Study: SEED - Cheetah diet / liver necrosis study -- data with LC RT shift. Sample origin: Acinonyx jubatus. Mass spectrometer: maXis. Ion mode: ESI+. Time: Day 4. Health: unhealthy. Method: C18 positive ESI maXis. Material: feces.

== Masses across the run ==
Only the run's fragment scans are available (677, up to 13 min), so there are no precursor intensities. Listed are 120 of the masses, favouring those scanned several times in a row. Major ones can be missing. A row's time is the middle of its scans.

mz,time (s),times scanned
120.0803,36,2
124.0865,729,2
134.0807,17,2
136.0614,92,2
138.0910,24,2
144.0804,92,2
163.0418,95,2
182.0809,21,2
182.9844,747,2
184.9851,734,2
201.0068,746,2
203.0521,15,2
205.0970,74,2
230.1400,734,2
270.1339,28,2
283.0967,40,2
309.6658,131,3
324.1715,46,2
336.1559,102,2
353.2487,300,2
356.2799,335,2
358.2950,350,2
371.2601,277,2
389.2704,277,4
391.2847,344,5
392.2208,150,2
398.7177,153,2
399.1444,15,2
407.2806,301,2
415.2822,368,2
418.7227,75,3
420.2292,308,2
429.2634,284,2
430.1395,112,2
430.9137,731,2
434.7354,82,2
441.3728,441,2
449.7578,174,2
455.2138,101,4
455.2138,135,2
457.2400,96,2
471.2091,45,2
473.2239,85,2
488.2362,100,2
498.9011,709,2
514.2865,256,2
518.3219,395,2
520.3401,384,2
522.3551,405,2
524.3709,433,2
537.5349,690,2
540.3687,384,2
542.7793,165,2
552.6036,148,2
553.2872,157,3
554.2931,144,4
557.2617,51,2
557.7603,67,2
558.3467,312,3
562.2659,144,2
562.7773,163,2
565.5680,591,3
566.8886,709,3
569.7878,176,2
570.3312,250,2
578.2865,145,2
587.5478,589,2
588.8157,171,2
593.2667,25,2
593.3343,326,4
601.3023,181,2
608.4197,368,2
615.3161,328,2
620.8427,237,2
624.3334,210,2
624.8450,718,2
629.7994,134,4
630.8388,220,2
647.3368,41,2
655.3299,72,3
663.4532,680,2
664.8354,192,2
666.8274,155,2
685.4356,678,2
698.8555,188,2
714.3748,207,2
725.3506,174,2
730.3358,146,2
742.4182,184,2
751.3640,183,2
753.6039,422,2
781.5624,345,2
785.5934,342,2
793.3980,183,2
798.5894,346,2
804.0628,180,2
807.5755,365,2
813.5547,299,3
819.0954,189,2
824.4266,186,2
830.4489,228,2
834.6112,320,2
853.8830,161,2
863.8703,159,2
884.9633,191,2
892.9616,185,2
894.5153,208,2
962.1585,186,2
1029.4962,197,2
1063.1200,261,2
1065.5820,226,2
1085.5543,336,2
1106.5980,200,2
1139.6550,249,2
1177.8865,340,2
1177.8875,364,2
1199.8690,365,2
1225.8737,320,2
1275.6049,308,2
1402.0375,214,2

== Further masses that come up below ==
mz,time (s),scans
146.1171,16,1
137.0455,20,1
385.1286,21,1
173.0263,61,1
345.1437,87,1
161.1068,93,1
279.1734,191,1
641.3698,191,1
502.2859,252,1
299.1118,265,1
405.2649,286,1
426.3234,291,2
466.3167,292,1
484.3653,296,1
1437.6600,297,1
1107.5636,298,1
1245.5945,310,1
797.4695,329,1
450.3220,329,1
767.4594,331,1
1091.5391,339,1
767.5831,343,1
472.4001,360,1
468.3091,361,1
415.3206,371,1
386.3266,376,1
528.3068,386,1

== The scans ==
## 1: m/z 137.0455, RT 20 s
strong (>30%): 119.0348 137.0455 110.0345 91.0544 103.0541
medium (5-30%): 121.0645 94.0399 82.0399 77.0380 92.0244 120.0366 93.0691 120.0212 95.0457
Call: Neutral losses: H2O to 119.0348, HCN to 110.0345, HNCO to 94.0399, CH3NO to 92.0244. Likely Hypoxanthine, Oc1ncnc2nc[nH]c12 (C5H4N4O, [M+H]+).
Possible structures for C5H4N4O [M+H]+ (probability): 0.82 Hypoxanthine, Oc1ncnc2nc[nH]c12; 0.05 Allopurinol, Oc1ncnc2n[nH]cc12; 0.13 something else

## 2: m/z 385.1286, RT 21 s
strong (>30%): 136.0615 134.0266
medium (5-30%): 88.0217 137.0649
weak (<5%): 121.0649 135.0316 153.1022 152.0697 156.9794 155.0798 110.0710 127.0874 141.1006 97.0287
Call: Likely S-adenosylhomocysteine, Nc1ncnc2c1ncn2C1OC(CSCCC(N)C(=O)O)C(O)C1O (C14H20N6O5S, [M+H]+). Likely class: 5'-deoxyribonucleosides.
Possible structures for C14H20N6O5S [M+H]+ (probability): 0.88 S-adenosylhomocysteine, Nc1ncnc2c1ncn2C1OC(CSCCC(N)C(=O)O)C(O)C1O; 0.12 something else

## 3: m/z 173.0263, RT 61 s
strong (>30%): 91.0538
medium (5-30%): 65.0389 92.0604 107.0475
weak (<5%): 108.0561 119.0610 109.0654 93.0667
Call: [M+H]+ of p-Toluenesulfonic acid (C7H8O3S); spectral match. Cc1ccc(S(=O)(=O)O)cc1

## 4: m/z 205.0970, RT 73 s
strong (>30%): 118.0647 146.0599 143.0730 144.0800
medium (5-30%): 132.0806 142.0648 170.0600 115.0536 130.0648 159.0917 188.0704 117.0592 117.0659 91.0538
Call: Neutral formula C11H12N2O2 ([M+H]+); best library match Tryptophan, SMILES NC(Cc1c[nH]c2ccccc12)C(=O)O. (Organoheterocyclic compounds / Indoles and derivatives)

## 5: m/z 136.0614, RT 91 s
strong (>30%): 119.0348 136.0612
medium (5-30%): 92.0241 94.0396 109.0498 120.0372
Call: C5H5N5, seen as [M+H]+. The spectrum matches Adenine, c1nc(N)c2nc[nH]c2n1 (MSI level 2). (Imidazopyrimidines)

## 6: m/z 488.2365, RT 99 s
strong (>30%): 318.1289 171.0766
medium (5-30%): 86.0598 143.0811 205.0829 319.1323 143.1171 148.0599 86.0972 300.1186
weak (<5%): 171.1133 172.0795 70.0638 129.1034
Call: [M+H]+ of C20H33N5O9; a weak lead is CC(C)CC(NC(=O)CN)C(=O)N1CC(O)CC1C(=O)NCC(=O)NC(CCC(=O)O)C(=O)O or something close to it.
Possible structures for C20H33N5O9 [M+H]+ (probability): 0.23 CC(C)CC(NC(=O)CN)C(=O)N1CC(O)CC1C(=O)NCC(=O)NC(CCC(=O)O)C(=O)O; 0.04 CCC(C)C(NC(=O)CN)C(=O)N1CC(O)CC1C(=O)NCC(=O)NC(CCC(=O)O)C(=O)O (in silico); 0.73 something else

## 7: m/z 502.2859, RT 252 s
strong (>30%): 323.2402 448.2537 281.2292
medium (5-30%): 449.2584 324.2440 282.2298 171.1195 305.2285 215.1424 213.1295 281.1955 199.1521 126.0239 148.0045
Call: Level 2: C25H43NO7S | [M+H]+ | CC12CCC(O)CC1CC(O)C1C2CC(O)C2(C)C(C(C)CC(=O)NCCS(=O)(=O)O)CCC12

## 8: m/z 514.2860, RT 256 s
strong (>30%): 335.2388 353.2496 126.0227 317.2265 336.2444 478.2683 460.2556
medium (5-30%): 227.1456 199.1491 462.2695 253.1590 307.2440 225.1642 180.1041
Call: Neutral losses: 3 H2O to 460.2556. Tentatively 7-oxo-taurodeoxycholate, CC(CCC(=O)NCCS(=O)(=O)O)C1CCC2C3C(=O)CC4CC(O)CCC4(C)C3CC(O)C12C (C26H43NO7S, [M+H]+).
Possible structures for C26H43NO7S [M+H]+ (probability): 0.68 7-oxo-taurodeoxycholate, CC(CCC(=O)NCCS(=O)(=O)O)C1CCC2C3C(=O)CC4CC(O)CCC4(C)C3CC(O)C12C; 0.32 something else

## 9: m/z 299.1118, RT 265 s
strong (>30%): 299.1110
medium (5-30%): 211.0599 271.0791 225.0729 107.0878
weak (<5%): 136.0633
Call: Triethyl citrate, CCOC(=O)CC(O)(CC(=O)OCC)C(=O)OCC or a close isomer (C12H20O7, [M+Na]+). Likely class: Carboxylic acids and derivatives.
Possible structures for C12H20O7 [M+Na]+ (probability): 0.45 Triethyl citrate, CCOC(=O)CC(O)(CC(=O)OCC)C(=O)OCC; 0.55 something else

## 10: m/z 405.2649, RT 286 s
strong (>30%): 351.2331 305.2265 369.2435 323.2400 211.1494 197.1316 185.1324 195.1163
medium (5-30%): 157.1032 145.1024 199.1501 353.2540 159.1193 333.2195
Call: C24H36O5, [M+H]+: 3a-7,12-diketo-cholanic-acid or an isomer (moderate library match). CC(CCC(=O)O)C1CCC2C3C(=O)CC4CC(O)CCC4(C)C3CC(=O)C12C. (Steroids and steroid derivatives)

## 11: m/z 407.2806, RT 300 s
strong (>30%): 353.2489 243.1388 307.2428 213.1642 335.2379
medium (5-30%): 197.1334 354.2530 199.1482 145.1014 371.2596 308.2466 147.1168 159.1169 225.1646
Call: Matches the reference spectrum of 3-alpha-7-beta-12-keto. Formula C24H38O5, ion [M+H]+, structure CC(CCC(=O)O)C1CCC2C3C(O)CC4CC(O)CCC4(C)C3CC(=O)C12C. Class: Lipids and lipid-like molecules / Steroids and steroid derivatives.

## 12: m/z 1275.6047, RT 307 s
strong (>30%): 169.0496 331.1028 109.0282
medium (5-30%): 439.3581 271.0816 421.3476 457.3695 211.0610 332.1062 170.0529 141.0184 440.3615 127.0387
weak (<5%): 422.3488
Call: Likely Soyasaponin Af, CC(=O)OCC1OC(OC2C(O)COC(OC3C(O)C(C)(C)CC4C5=CCC6C7(C)CCC(OC8OC(C(=O)O)C(O)C(O)C8OC8OC(CO)C(O)C(O)C8O)C(C)(CO)C7CCC6(C)C5(C)CCC43C)C2O)C(OC(C)=O)C(OC(C)=O)C1OC(C)=O or a close isomer (C61H94O28, [M+H]+). Likely class: Organooxygen compounds.

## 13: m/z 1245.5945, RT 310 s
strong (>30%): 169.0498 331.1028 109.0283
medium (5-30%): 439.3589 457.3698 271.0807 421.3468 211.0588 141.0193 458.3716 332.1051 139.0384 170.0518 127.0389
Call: [M+H]+ of C60H92O27; a weak lead is Soyasaponin Ah, CC(=O)OCC1OC(OC2C(O)COC(OC3C(O)C(C)(C)CC4C5=CCC6C7(C)CCC(OC8OC(C(=O)O)C(O)C(O)C8OC8OCC(O)C(O)C8O)C(C)(CO)C7CCC6(C)C5(C)CCC43C)C2O)C(OC(C)=O)C(OC(C)=O)C1OC(C)=O or something close to it. Likely class: Prenol lipids.

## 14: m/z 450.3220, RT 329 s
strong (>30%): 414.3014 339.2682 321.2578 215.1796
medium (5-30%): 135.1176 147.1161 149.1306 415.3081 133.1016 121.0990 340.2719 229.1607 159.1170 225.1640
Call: Neutral losses: 2 H2O to 414.3014. Likely Glycoursodeoxycholic acid, CC(CCC(=O)NCC(=O)O)C1CCC2C3C(O)CC4CC(O)CCC4(C)C3CCC12C (C26H43NO5, [M+H]+). Likely class: Steroids and steroid derivatives.
Possible structures for C26H43NO5 [M+H]+ (probability): 0.81 Glycoursodeoxycholic acid, CC(CCC(=O)NCC(=O)O)C1CCC2C3C(O)CC4CC(O)CCC4(C)C3CCC12C; 0.03 glycodeoxycholic acid, CC(CCC(=O)NCC(=O)O)C1CCC2C3CCC4CC(O)CCC4(C)C3CC(O)C12C; 0.16 something else

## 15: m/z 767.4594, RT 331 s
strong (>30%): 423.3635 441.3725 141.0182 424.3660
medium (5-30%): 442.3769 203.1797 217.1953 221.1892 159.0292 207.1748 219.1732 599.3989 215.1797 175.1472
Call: Likely Soyasaponin IV, CC1(C)CC(O)C2(C)CCC3(C)C(=CCC4C5(C)CCC(OC6OC(C(=O)O)C(O)C(O)C6OC6OCC(O)C(O)C6O)C(C)(CO)C5CCC43C)C2C1 or a close isomer (C41H66O13, [M+H]+).
Possible structures for C41H66O13 [M+H]+ (probability): 0.31 Soyasaponin IV, CC1(C)CC(O)C2(C)CCC3(C)C(=CCC4C5(C)CCC(OC6OC(C(=O)O)C(O)C(O)C6OC6OCC(O)C(O)C6O)C(C)(CO)C5CCC43C)C2C1; 0.05 CC1(C)CC(O)C2(C)CCC3(C)C(=CCC4C5(C)CCC(OC6OC(C(=O)O)C(O)C(O)C6OC6OC(CO)C(O)C6O)C(C)(CO)C5CCC43C)C2C1; 0.64 something else

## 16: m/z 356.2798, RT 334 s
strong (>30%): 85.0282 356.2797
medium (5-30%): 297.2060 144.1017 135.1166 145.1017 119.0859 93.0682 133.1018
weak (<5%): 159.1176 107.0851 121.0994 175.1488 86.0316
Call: Lipid: CAR 13:1 (C20H37NO4, [M+H]+).

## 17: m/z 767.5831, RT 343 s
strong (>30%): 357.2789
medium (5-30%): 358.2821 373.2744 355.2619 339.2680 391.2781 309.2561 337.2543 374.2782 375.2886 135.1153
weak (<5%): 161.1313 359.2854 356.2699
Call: [M+H]+ of C48H78O7; a weak lead is CC(CCC(=O)OC1CCC2(C)C(C1)CC(O)C1C2CCC2(C)C(C(C)CCC(=O)O)CCC12)C1CCC2C3C(O)CC4CC(O)CCC4(C)C3CCC12C or something close to it.
Possible structures for C48H78O7 [M+H]+ (probability): 0.10 CC(CCC(=O)OC1CCC2(C)C(CCC3C2CC(O)C2(C)C(C(C)CCC(=O)O)CCC32)C1)C1CCC2C3CCC4CC(O)CCC4(C)C3CC(O)C12C; 0.10 CC(CCC(=O)OC1CCC2(C)C(C1)CC(O)C1C2CCC2(C)C(C(C)CCC(=O)O)CCC12)C1CCC2C3C(O)CC4CC(O)CCC4(C)C3CCC12C; 0.04 CC(CCC(=O)O)C1CCC2C3C(O)CC4CC(OC(=O)CCC(C)C5CCC6C7CCC8CC(O)CCC8(C)C7CC(O)C56C)CCC4(C)C3CCC12C; 0.03 CC(CCC(=O)OC1CCC2(C)C(CCC3C2CC(O)C2(C)C(C(C)CCC(=O)O)CCC32)C1)C1CCC2C3C(O)CC4CC(O)CCC4(C)C3CCC12C; 0.73 something else

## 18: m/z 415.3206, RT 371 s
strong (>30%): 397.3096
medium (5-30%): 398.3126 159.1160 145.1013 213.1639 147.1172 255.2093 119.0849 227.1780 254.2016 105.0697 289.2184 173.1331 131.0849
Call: C27H46O5, seen as [M+H-2H2O]+. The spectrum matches trihydroxycholestanoic acid, C(CCC(C)C1CCC2C3C(O)CC4CC(O)CCC4(C)C3CC(O)C12C)C(C)C(=O)O (MSI level 2).

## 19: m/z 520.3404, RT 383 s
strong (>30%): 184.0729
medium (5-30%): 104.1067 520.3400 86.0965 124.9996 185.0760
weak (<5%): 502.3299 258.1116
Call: lysophosphatidylcholine; LPC 18:2; C26H50NO7P; [M+H]+. Double-bond position and branching are not determined.

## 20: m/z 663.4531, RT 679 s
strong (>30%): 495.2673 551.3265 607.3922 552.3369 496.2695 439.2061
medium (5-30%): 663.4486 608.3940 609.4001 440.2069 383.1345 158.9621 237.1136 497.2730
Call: Neutral formula C42H63O4P ([M+H]+); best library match Tris(2,4-di-tert-butylphenyl)phosphate, SMILES CC(C)(C)c1ccc(OP(=O)(Oc2ccc(C(C)(C)C)cc2C(C)(C)C)Oc2ccc(C(C)(C)C)cc2C(C)(C)C)c(C(C)(C)C)c1. Belongs to Organic acids and derivatives > Organic phosphoric acids and derivatives.

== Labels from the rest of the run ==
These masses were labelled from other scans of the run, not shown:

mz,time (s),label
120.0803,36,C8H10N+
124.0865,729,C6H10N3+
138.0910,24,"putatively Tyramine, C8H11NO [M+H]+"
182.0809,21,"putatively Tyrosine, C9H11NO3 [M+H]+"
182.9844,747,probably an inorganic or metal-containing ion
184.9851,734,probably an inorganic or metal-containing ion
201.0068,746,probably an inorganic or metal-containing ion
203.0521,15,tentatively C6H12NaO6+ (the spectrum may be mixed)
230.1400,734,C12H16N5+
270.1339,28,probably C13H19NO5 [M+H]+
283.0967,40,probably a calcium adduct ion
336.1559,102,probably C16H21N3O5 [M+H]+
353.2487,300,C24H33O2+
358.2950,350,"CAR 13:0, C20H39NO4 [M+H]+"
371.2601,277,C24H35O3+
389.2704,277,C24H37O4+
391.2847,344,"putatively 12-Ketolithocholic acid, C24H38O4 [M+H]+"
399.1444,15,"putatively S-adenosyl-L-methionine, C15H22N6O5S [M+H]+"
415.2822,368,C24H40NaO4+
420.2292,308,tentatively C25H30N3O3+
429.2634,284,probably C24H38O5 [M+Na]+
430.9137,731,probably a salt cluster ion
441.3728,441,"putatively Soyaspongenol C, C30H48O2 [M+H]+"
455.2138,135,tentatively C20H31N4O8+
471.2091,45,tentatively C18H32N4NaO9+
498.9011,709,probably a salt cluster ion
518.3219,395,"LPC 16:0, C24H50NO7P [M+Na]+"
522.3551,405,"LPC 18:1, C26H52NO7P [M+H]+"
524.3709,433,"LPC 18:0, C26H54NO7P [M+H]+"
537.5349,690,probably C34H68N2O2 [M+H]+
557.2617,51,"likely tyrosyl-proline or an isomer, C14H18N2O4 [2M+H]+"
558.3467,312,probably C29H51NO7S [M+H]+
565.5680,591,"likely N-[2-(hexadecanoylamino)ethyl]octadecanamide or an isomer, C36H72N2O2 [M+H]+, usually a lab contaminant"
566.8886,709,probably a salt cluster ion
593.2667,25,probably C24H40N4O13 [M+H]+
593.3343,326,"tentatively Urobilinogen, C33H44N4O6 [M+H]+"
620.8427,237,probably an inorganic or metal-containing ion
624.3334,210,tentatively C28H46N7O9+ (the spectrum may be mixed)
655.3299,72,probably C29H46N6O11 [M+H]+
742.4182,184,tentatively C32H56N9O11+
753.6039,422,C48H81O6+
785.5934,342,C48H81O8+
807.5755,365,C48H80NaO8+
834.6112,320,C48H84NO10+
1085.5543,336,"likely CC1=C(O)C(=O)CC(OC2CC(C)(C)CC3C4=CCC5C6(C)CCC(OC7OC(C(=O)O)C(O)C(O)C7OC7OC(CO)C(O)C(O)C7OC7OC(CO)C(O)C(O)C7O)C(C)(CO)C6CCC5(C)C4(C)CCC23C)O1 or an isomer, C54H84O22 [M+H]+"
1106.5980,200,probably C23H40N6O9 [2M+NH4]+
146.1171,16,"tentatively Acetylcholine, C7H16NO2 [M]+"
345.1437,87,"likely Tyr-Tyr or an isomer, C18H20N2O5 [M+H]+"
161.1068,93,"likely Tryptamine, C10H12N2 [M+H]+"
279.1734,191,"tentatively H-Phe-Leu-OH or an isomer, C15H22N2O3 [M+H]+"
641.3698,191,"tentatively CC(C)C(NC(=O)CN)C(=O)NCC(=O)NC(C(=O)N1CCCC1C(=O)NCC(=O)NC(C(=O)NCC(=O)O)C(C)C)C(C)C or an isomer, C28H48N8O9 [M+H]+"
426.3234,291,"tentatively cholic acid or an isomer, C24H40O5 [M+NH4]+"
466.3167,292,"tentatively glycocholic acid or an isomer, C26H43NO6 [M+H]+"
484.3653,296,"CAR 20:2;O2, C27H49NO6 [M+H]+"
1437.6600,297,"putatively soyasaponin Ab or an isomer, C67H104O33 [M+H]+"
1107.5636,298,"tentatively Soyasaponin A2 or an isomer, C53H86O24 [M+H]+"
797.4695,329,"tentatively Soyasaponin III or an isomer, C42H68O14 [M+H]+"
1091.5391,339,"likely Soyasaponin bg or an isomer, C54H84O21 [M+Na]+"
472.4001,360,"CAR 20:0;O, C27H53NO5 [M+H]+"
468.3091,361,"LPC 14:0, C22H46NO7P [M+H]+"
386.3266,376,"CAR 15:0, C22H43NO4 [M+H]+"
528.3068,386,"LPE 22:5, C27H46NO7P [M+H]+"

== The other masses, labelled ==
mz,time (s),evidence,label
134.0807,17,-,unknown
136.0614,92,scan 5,"putatively Adenine, C5H5N5 [M+H]+"
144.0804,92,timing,probably [M+H-NH3]+ of the molecule that gives 161.1068 (likely Tryptamine)
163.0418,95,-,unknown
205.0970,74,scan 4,"putatively Tryptophan, C11H12N2O2 [M+H]+"
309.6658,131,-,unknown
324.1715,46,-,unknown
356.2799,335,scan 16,"CAR 13:1, C20H37NO4 [M+H]+"
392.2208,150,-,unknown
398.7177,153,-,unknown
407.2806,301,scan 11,"putatively 3-alpha-7-beta-12-keto, C24H38O5 [M+H]+"
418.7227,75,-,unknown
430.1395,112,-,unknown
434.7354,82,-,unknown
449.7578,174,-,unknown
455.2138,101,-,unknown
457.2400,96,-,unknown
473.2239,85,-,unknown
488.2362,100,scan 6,"tentatively CC(C)CC(NC(=O)CN)C(=O)N1CC(O)CC1C(=O)NCC(=O)NC(CCC(=O)O)C(=O)O or an isomer, C20H33N5O9 [M+H]+"
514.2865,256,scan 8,"tentatively 7-oxo-taurodeoxycholate, C26H43NO7S [M+H]+"
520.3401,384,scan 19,"LPC 18:2, C26H50NO7P [M+H]+"
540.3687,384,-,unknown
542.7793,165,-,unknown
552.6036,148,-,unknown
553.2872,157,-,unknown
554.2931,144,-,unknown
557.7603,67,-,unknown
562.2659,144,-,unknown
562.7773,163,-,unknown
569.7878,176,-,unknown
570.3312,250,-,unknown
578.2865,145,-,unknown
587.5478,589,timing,"probably [M+Na]+ of the molecule that gives 565.5680 (likely N-[2-(hexadecanoylamino)ethyl]octadecanamide or an isomer), usually a lab contaminant"
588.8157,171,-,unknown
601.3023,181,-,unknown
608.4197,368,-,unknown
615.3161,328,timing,probably [M+Na]+ of the molecule that gives 593.3343 (tentatively Urobilinogen)
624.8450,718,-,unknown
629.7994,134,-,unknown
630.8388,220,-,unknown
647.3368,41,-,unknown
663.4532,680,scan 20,"putatively Tris(2,4-di-tert-butylphenyl)phosphate, C42H63O4P [M+H]+, usually a lab contaminant"
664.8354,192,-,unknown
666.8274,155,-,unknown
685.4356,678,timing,"probably [M+Na]+ of the molecule that gives 663.4532 (putatively Tris(2,4-di-tert-butylphenyl)phosphate), usually a lab contaminant"
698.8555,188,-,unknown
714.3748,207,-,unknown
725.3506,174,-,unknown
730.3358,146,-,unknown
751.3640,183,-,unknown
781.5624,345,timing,probably [2M+H]+ of the molecule that gives 391.2847 (putatively 12-Ketolithocholic acid)
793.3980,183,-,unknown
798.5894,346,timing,probably [2M+NH4]+ of the molecule that gives 391.2847 (putatively 12-Ketolithocholic acid)
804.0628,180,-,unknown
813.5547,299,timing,probably [2M+H]+ of the molecule that gives 407.2806 (putatively 3-alpha-7-beta-12-keto)
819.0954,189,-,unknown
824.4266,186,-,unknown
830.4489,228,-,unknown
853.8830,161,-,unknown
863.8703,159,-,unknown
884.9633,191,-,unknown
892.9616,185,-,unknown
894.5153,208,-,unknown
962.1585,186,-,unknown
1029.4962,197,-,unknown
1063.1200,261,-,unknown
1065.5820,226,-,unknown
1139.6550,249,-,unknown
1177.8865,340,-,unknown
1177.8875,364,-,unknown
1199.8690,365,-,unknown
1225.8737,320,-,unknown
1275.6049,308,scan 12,"likely Soyasaponin Af or an isomer, C61H94O28 [M+H]+"
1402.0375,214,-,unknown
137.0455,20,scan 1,"likely Hypoxanthine, C5H4N4O [M+H]+"
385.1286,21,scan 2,"likely S-adenosylhomocysteine, C14H20N6O5S [M+H]+"
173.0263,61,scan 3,"putatively p-Toluenesulfonic acid, C7H8O3S [M+H]+, usually a lab contaminant"
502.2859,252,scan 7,"putatively CC(CC(=O)NCCS(=O)(=O)O)C1CCC2C3C(O)CC4CC(O)CCC4(C)C3CC(O)C12C, C25H43NO7S [M+H]+"
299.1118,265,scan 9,"Triethyl citrate or an isomer, C12H20O7 [M+Na]+, usually a lab contaminant"
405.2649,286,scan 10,"tentatively 3a-7,12-diketo-cholanic-acid or an isomer, C24H36O5 [M+H]+"
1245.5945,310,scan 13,"tentatively Soyasaponin Ah or an isomer, C60H92O27 [M+H]+"
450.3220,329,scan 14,"likely Glycoursodeoxycholic acid, C26H43NO5 [M+H]+"
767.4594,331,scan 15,"likely Soyasaponin IV or an isomer, C41H66O13 [M+H]+"
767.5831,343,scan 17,"tentatively CC(CCC(=O)OC1CCC2(C)C(C1)CC(O)C1C2CCC2(C)C(C(C)CCC(=O)O)CCC12)C1CCC2C3C(O)CC4CC(O)CCC4(C)C3CCC12C or an isomer, C48H78O7 [M+H]+"
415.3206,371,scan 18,"putatively trihydroxycholestanoic acid, C27H46O5 [M+H-2H2O]+"

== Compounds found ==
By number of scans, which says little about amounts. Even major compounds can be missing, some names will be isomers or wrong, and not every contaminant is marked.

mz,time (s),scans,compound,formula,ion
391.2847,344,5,putatively 12-Ketolithocholic acid,C24H38O4,[M+H]+
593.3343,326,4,tentatively Urobilinogen,C33H44N4O6,[M+H]+
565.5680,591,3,"likely N-[2-(hexadecanoylamino)ethyl]octadecanamide or an isomer, usually a lab contaminant",C36H72N2O2,[M+H]+
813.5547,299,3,putatively 3-alpha-7-beta-12-keto,C24H38O5,probably [2M+H]+
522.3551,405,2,LPC 18:1,C26H52NO7P,[M+H]+
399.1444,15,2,putatively S-adenosyl-L-methionine,C15H22N6O5S,[M+H]+
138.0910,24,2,putatively Tyramine,C8H11NO,[M+H]+
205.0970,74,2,putatively Tryptophan,C11H12N2O2,[M+H]+
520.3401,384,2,LPC 18:2,C26H50NO7P,[M+H]+
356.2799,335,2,CAR 13:1,C20H37NO4,[M+H]+
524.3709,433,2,LPC 18:0,C26H54NO7P,[M+H]+
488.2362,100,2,tentatively CC(C)CC(NC(=O)CN)C(=O)N1CC(O)CC1C(=O)NCC(=O)NC(CCC(=O)O)C(=O)O or an isomer,C20H33N5O9,[M+H]+
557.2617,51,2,likely tyrosyl-proline or an isomer,C14H18N2O4,[2M+H]+
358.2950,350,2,CAR 13:0,C20H39NO4,[M+H]+
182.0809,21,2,putatively Tyrosine,C9H11NO3,[M+H]+
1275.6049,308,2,likely Soyasaponin Af or an isomer,C61H94O28,[M+H]+
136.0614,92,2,putatively Adenine,C5H5N5,[M+H]+
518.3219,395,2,LPC 16:0,C24H50NO7P,[M+Na]+
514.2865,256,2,tentatively 7-oxo-taurodeoxycholate,C26H43NO7S,[M+H]+
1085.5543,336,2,likely CC1=C(O)C(=O)CC(OC2CC(C)(C)CC3C4=CCC5C6(C)CCC(OC7OC(C(=O)O)C(O)C(O)C7OC7OC(CO)C(O)C(O)C7OC7OC(CO)C(O)C(O)C7O)C(C)(CO)C6CCC5(C)C4(C)CCC23C)O1 or an isomer,C54H84O22,[M+H]+
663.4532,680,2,"putatively Tris(2,4-di-tert-butylphenyl)phosphate, usually a lab contaminant",C42H63O4P,[M+H]+
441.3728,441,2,putatively Soyaspongenol C,C30H48O2,[M+H]+
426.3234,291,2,tentatively cholic acid or an isomer,C24H40O5,[M+NH4]+
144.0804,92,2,likely Tryptamine,C10H12N2,probably [M+H-NH3]+
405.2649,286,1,"tentatively 3a-7,12-diketo-cholanic-acid or an isomer",C24H36O5,[M+H]+
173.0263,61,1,"putatively p-Toluenesulfonic acid, usually a lab contaminant",C7H8O3S,[M+H]+
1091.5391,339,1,likely Soyasaponin bg or an isomer,C54H84O21,[M+Na]+
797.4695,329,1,tentatively Soyasaponin III or an isomer,C42H68O14,[M+H]+
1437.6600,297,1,putatively soyasaponin Ab or an isomer,C67H104O33,[M+H]+
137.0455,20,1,likely Hypoxanthine,C5H4N4O,[M+H]+
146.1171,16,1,tentatively Acetylcholine,C7H16NO2,[M]+
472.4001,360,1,CAR 20:0;O,C27H53NO5,[M+H]+
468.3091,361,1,LPC 14:0,C22H46NO7P,[M+H]+
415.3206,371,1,putatively trihydroxycholestanoic acid,C27H46O5,[M+H-2H2O]+
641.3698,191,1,tentatively CC(C)C(NC(=O)CN)C(=O)NCC(=O)NC(C(=O)N1CCCC1C(=O)NCC(=O)NC(C(=O)NCC(=O)O)C(C)C)C(C)C or an isomer,C28H48N8O9,[M+H]+
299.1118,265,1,"Triethyl citrate or an isomer, usually a lab contaminant",C12H20O7,[M+Na]+
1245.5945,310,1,tentatively Soyasaponin Ah or an isomer,C60H92O27,[M+H]+
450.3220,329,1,likely Glycoursodeoxycholic acid,C26H43NO5,[M+H]+
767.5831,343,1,tentatively CC(CCC(=O)OC1CCC2(C)C(C1)CC(O)C1C2CCC2(C)C(C(C)CCC(=O)O)CCC12)C1CCC2C3C(O)CC4CC(O)CCC4(C)C3CCC12C or an isomer,C48H78O7,[M+H]+
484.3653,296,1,CAR 20:2;O2,C27H49NO6,[M+H]+
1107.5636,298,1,tentatively Soyasaponin A2 or an isomer,C53H86O24,[M+H]+
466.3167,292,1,tentatively glycocholic acid or an isomer,C26H43NO6,[M+H]+
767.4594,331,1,likely Soyasaponin IV or an isomer,C41H66O13,[M+H]+
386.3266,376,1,CAR 15:0,C22H43NO4,[M+H]+
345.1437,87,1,likely Tyr-Tyr or an isomer,C18H20N2O5,[M+H]+
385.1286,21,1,likely S-adenosylhomocysteine,C14H20N6O5S,[M+H]+
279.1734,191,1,tentatively H-Phe-Leu-OH or an isomer,C15H22N2O3,[M+H]+
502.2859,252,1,putatively CC(CC(=O)NCCS(=O)(=O)O)C1CCC2C3C(O)CC4CC(O)CCC4(C)C3CC(O)C12C,C25H43NO7S,[M+H]+
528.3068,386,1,LPE 22:5,C27H46NO7P,[M+H]+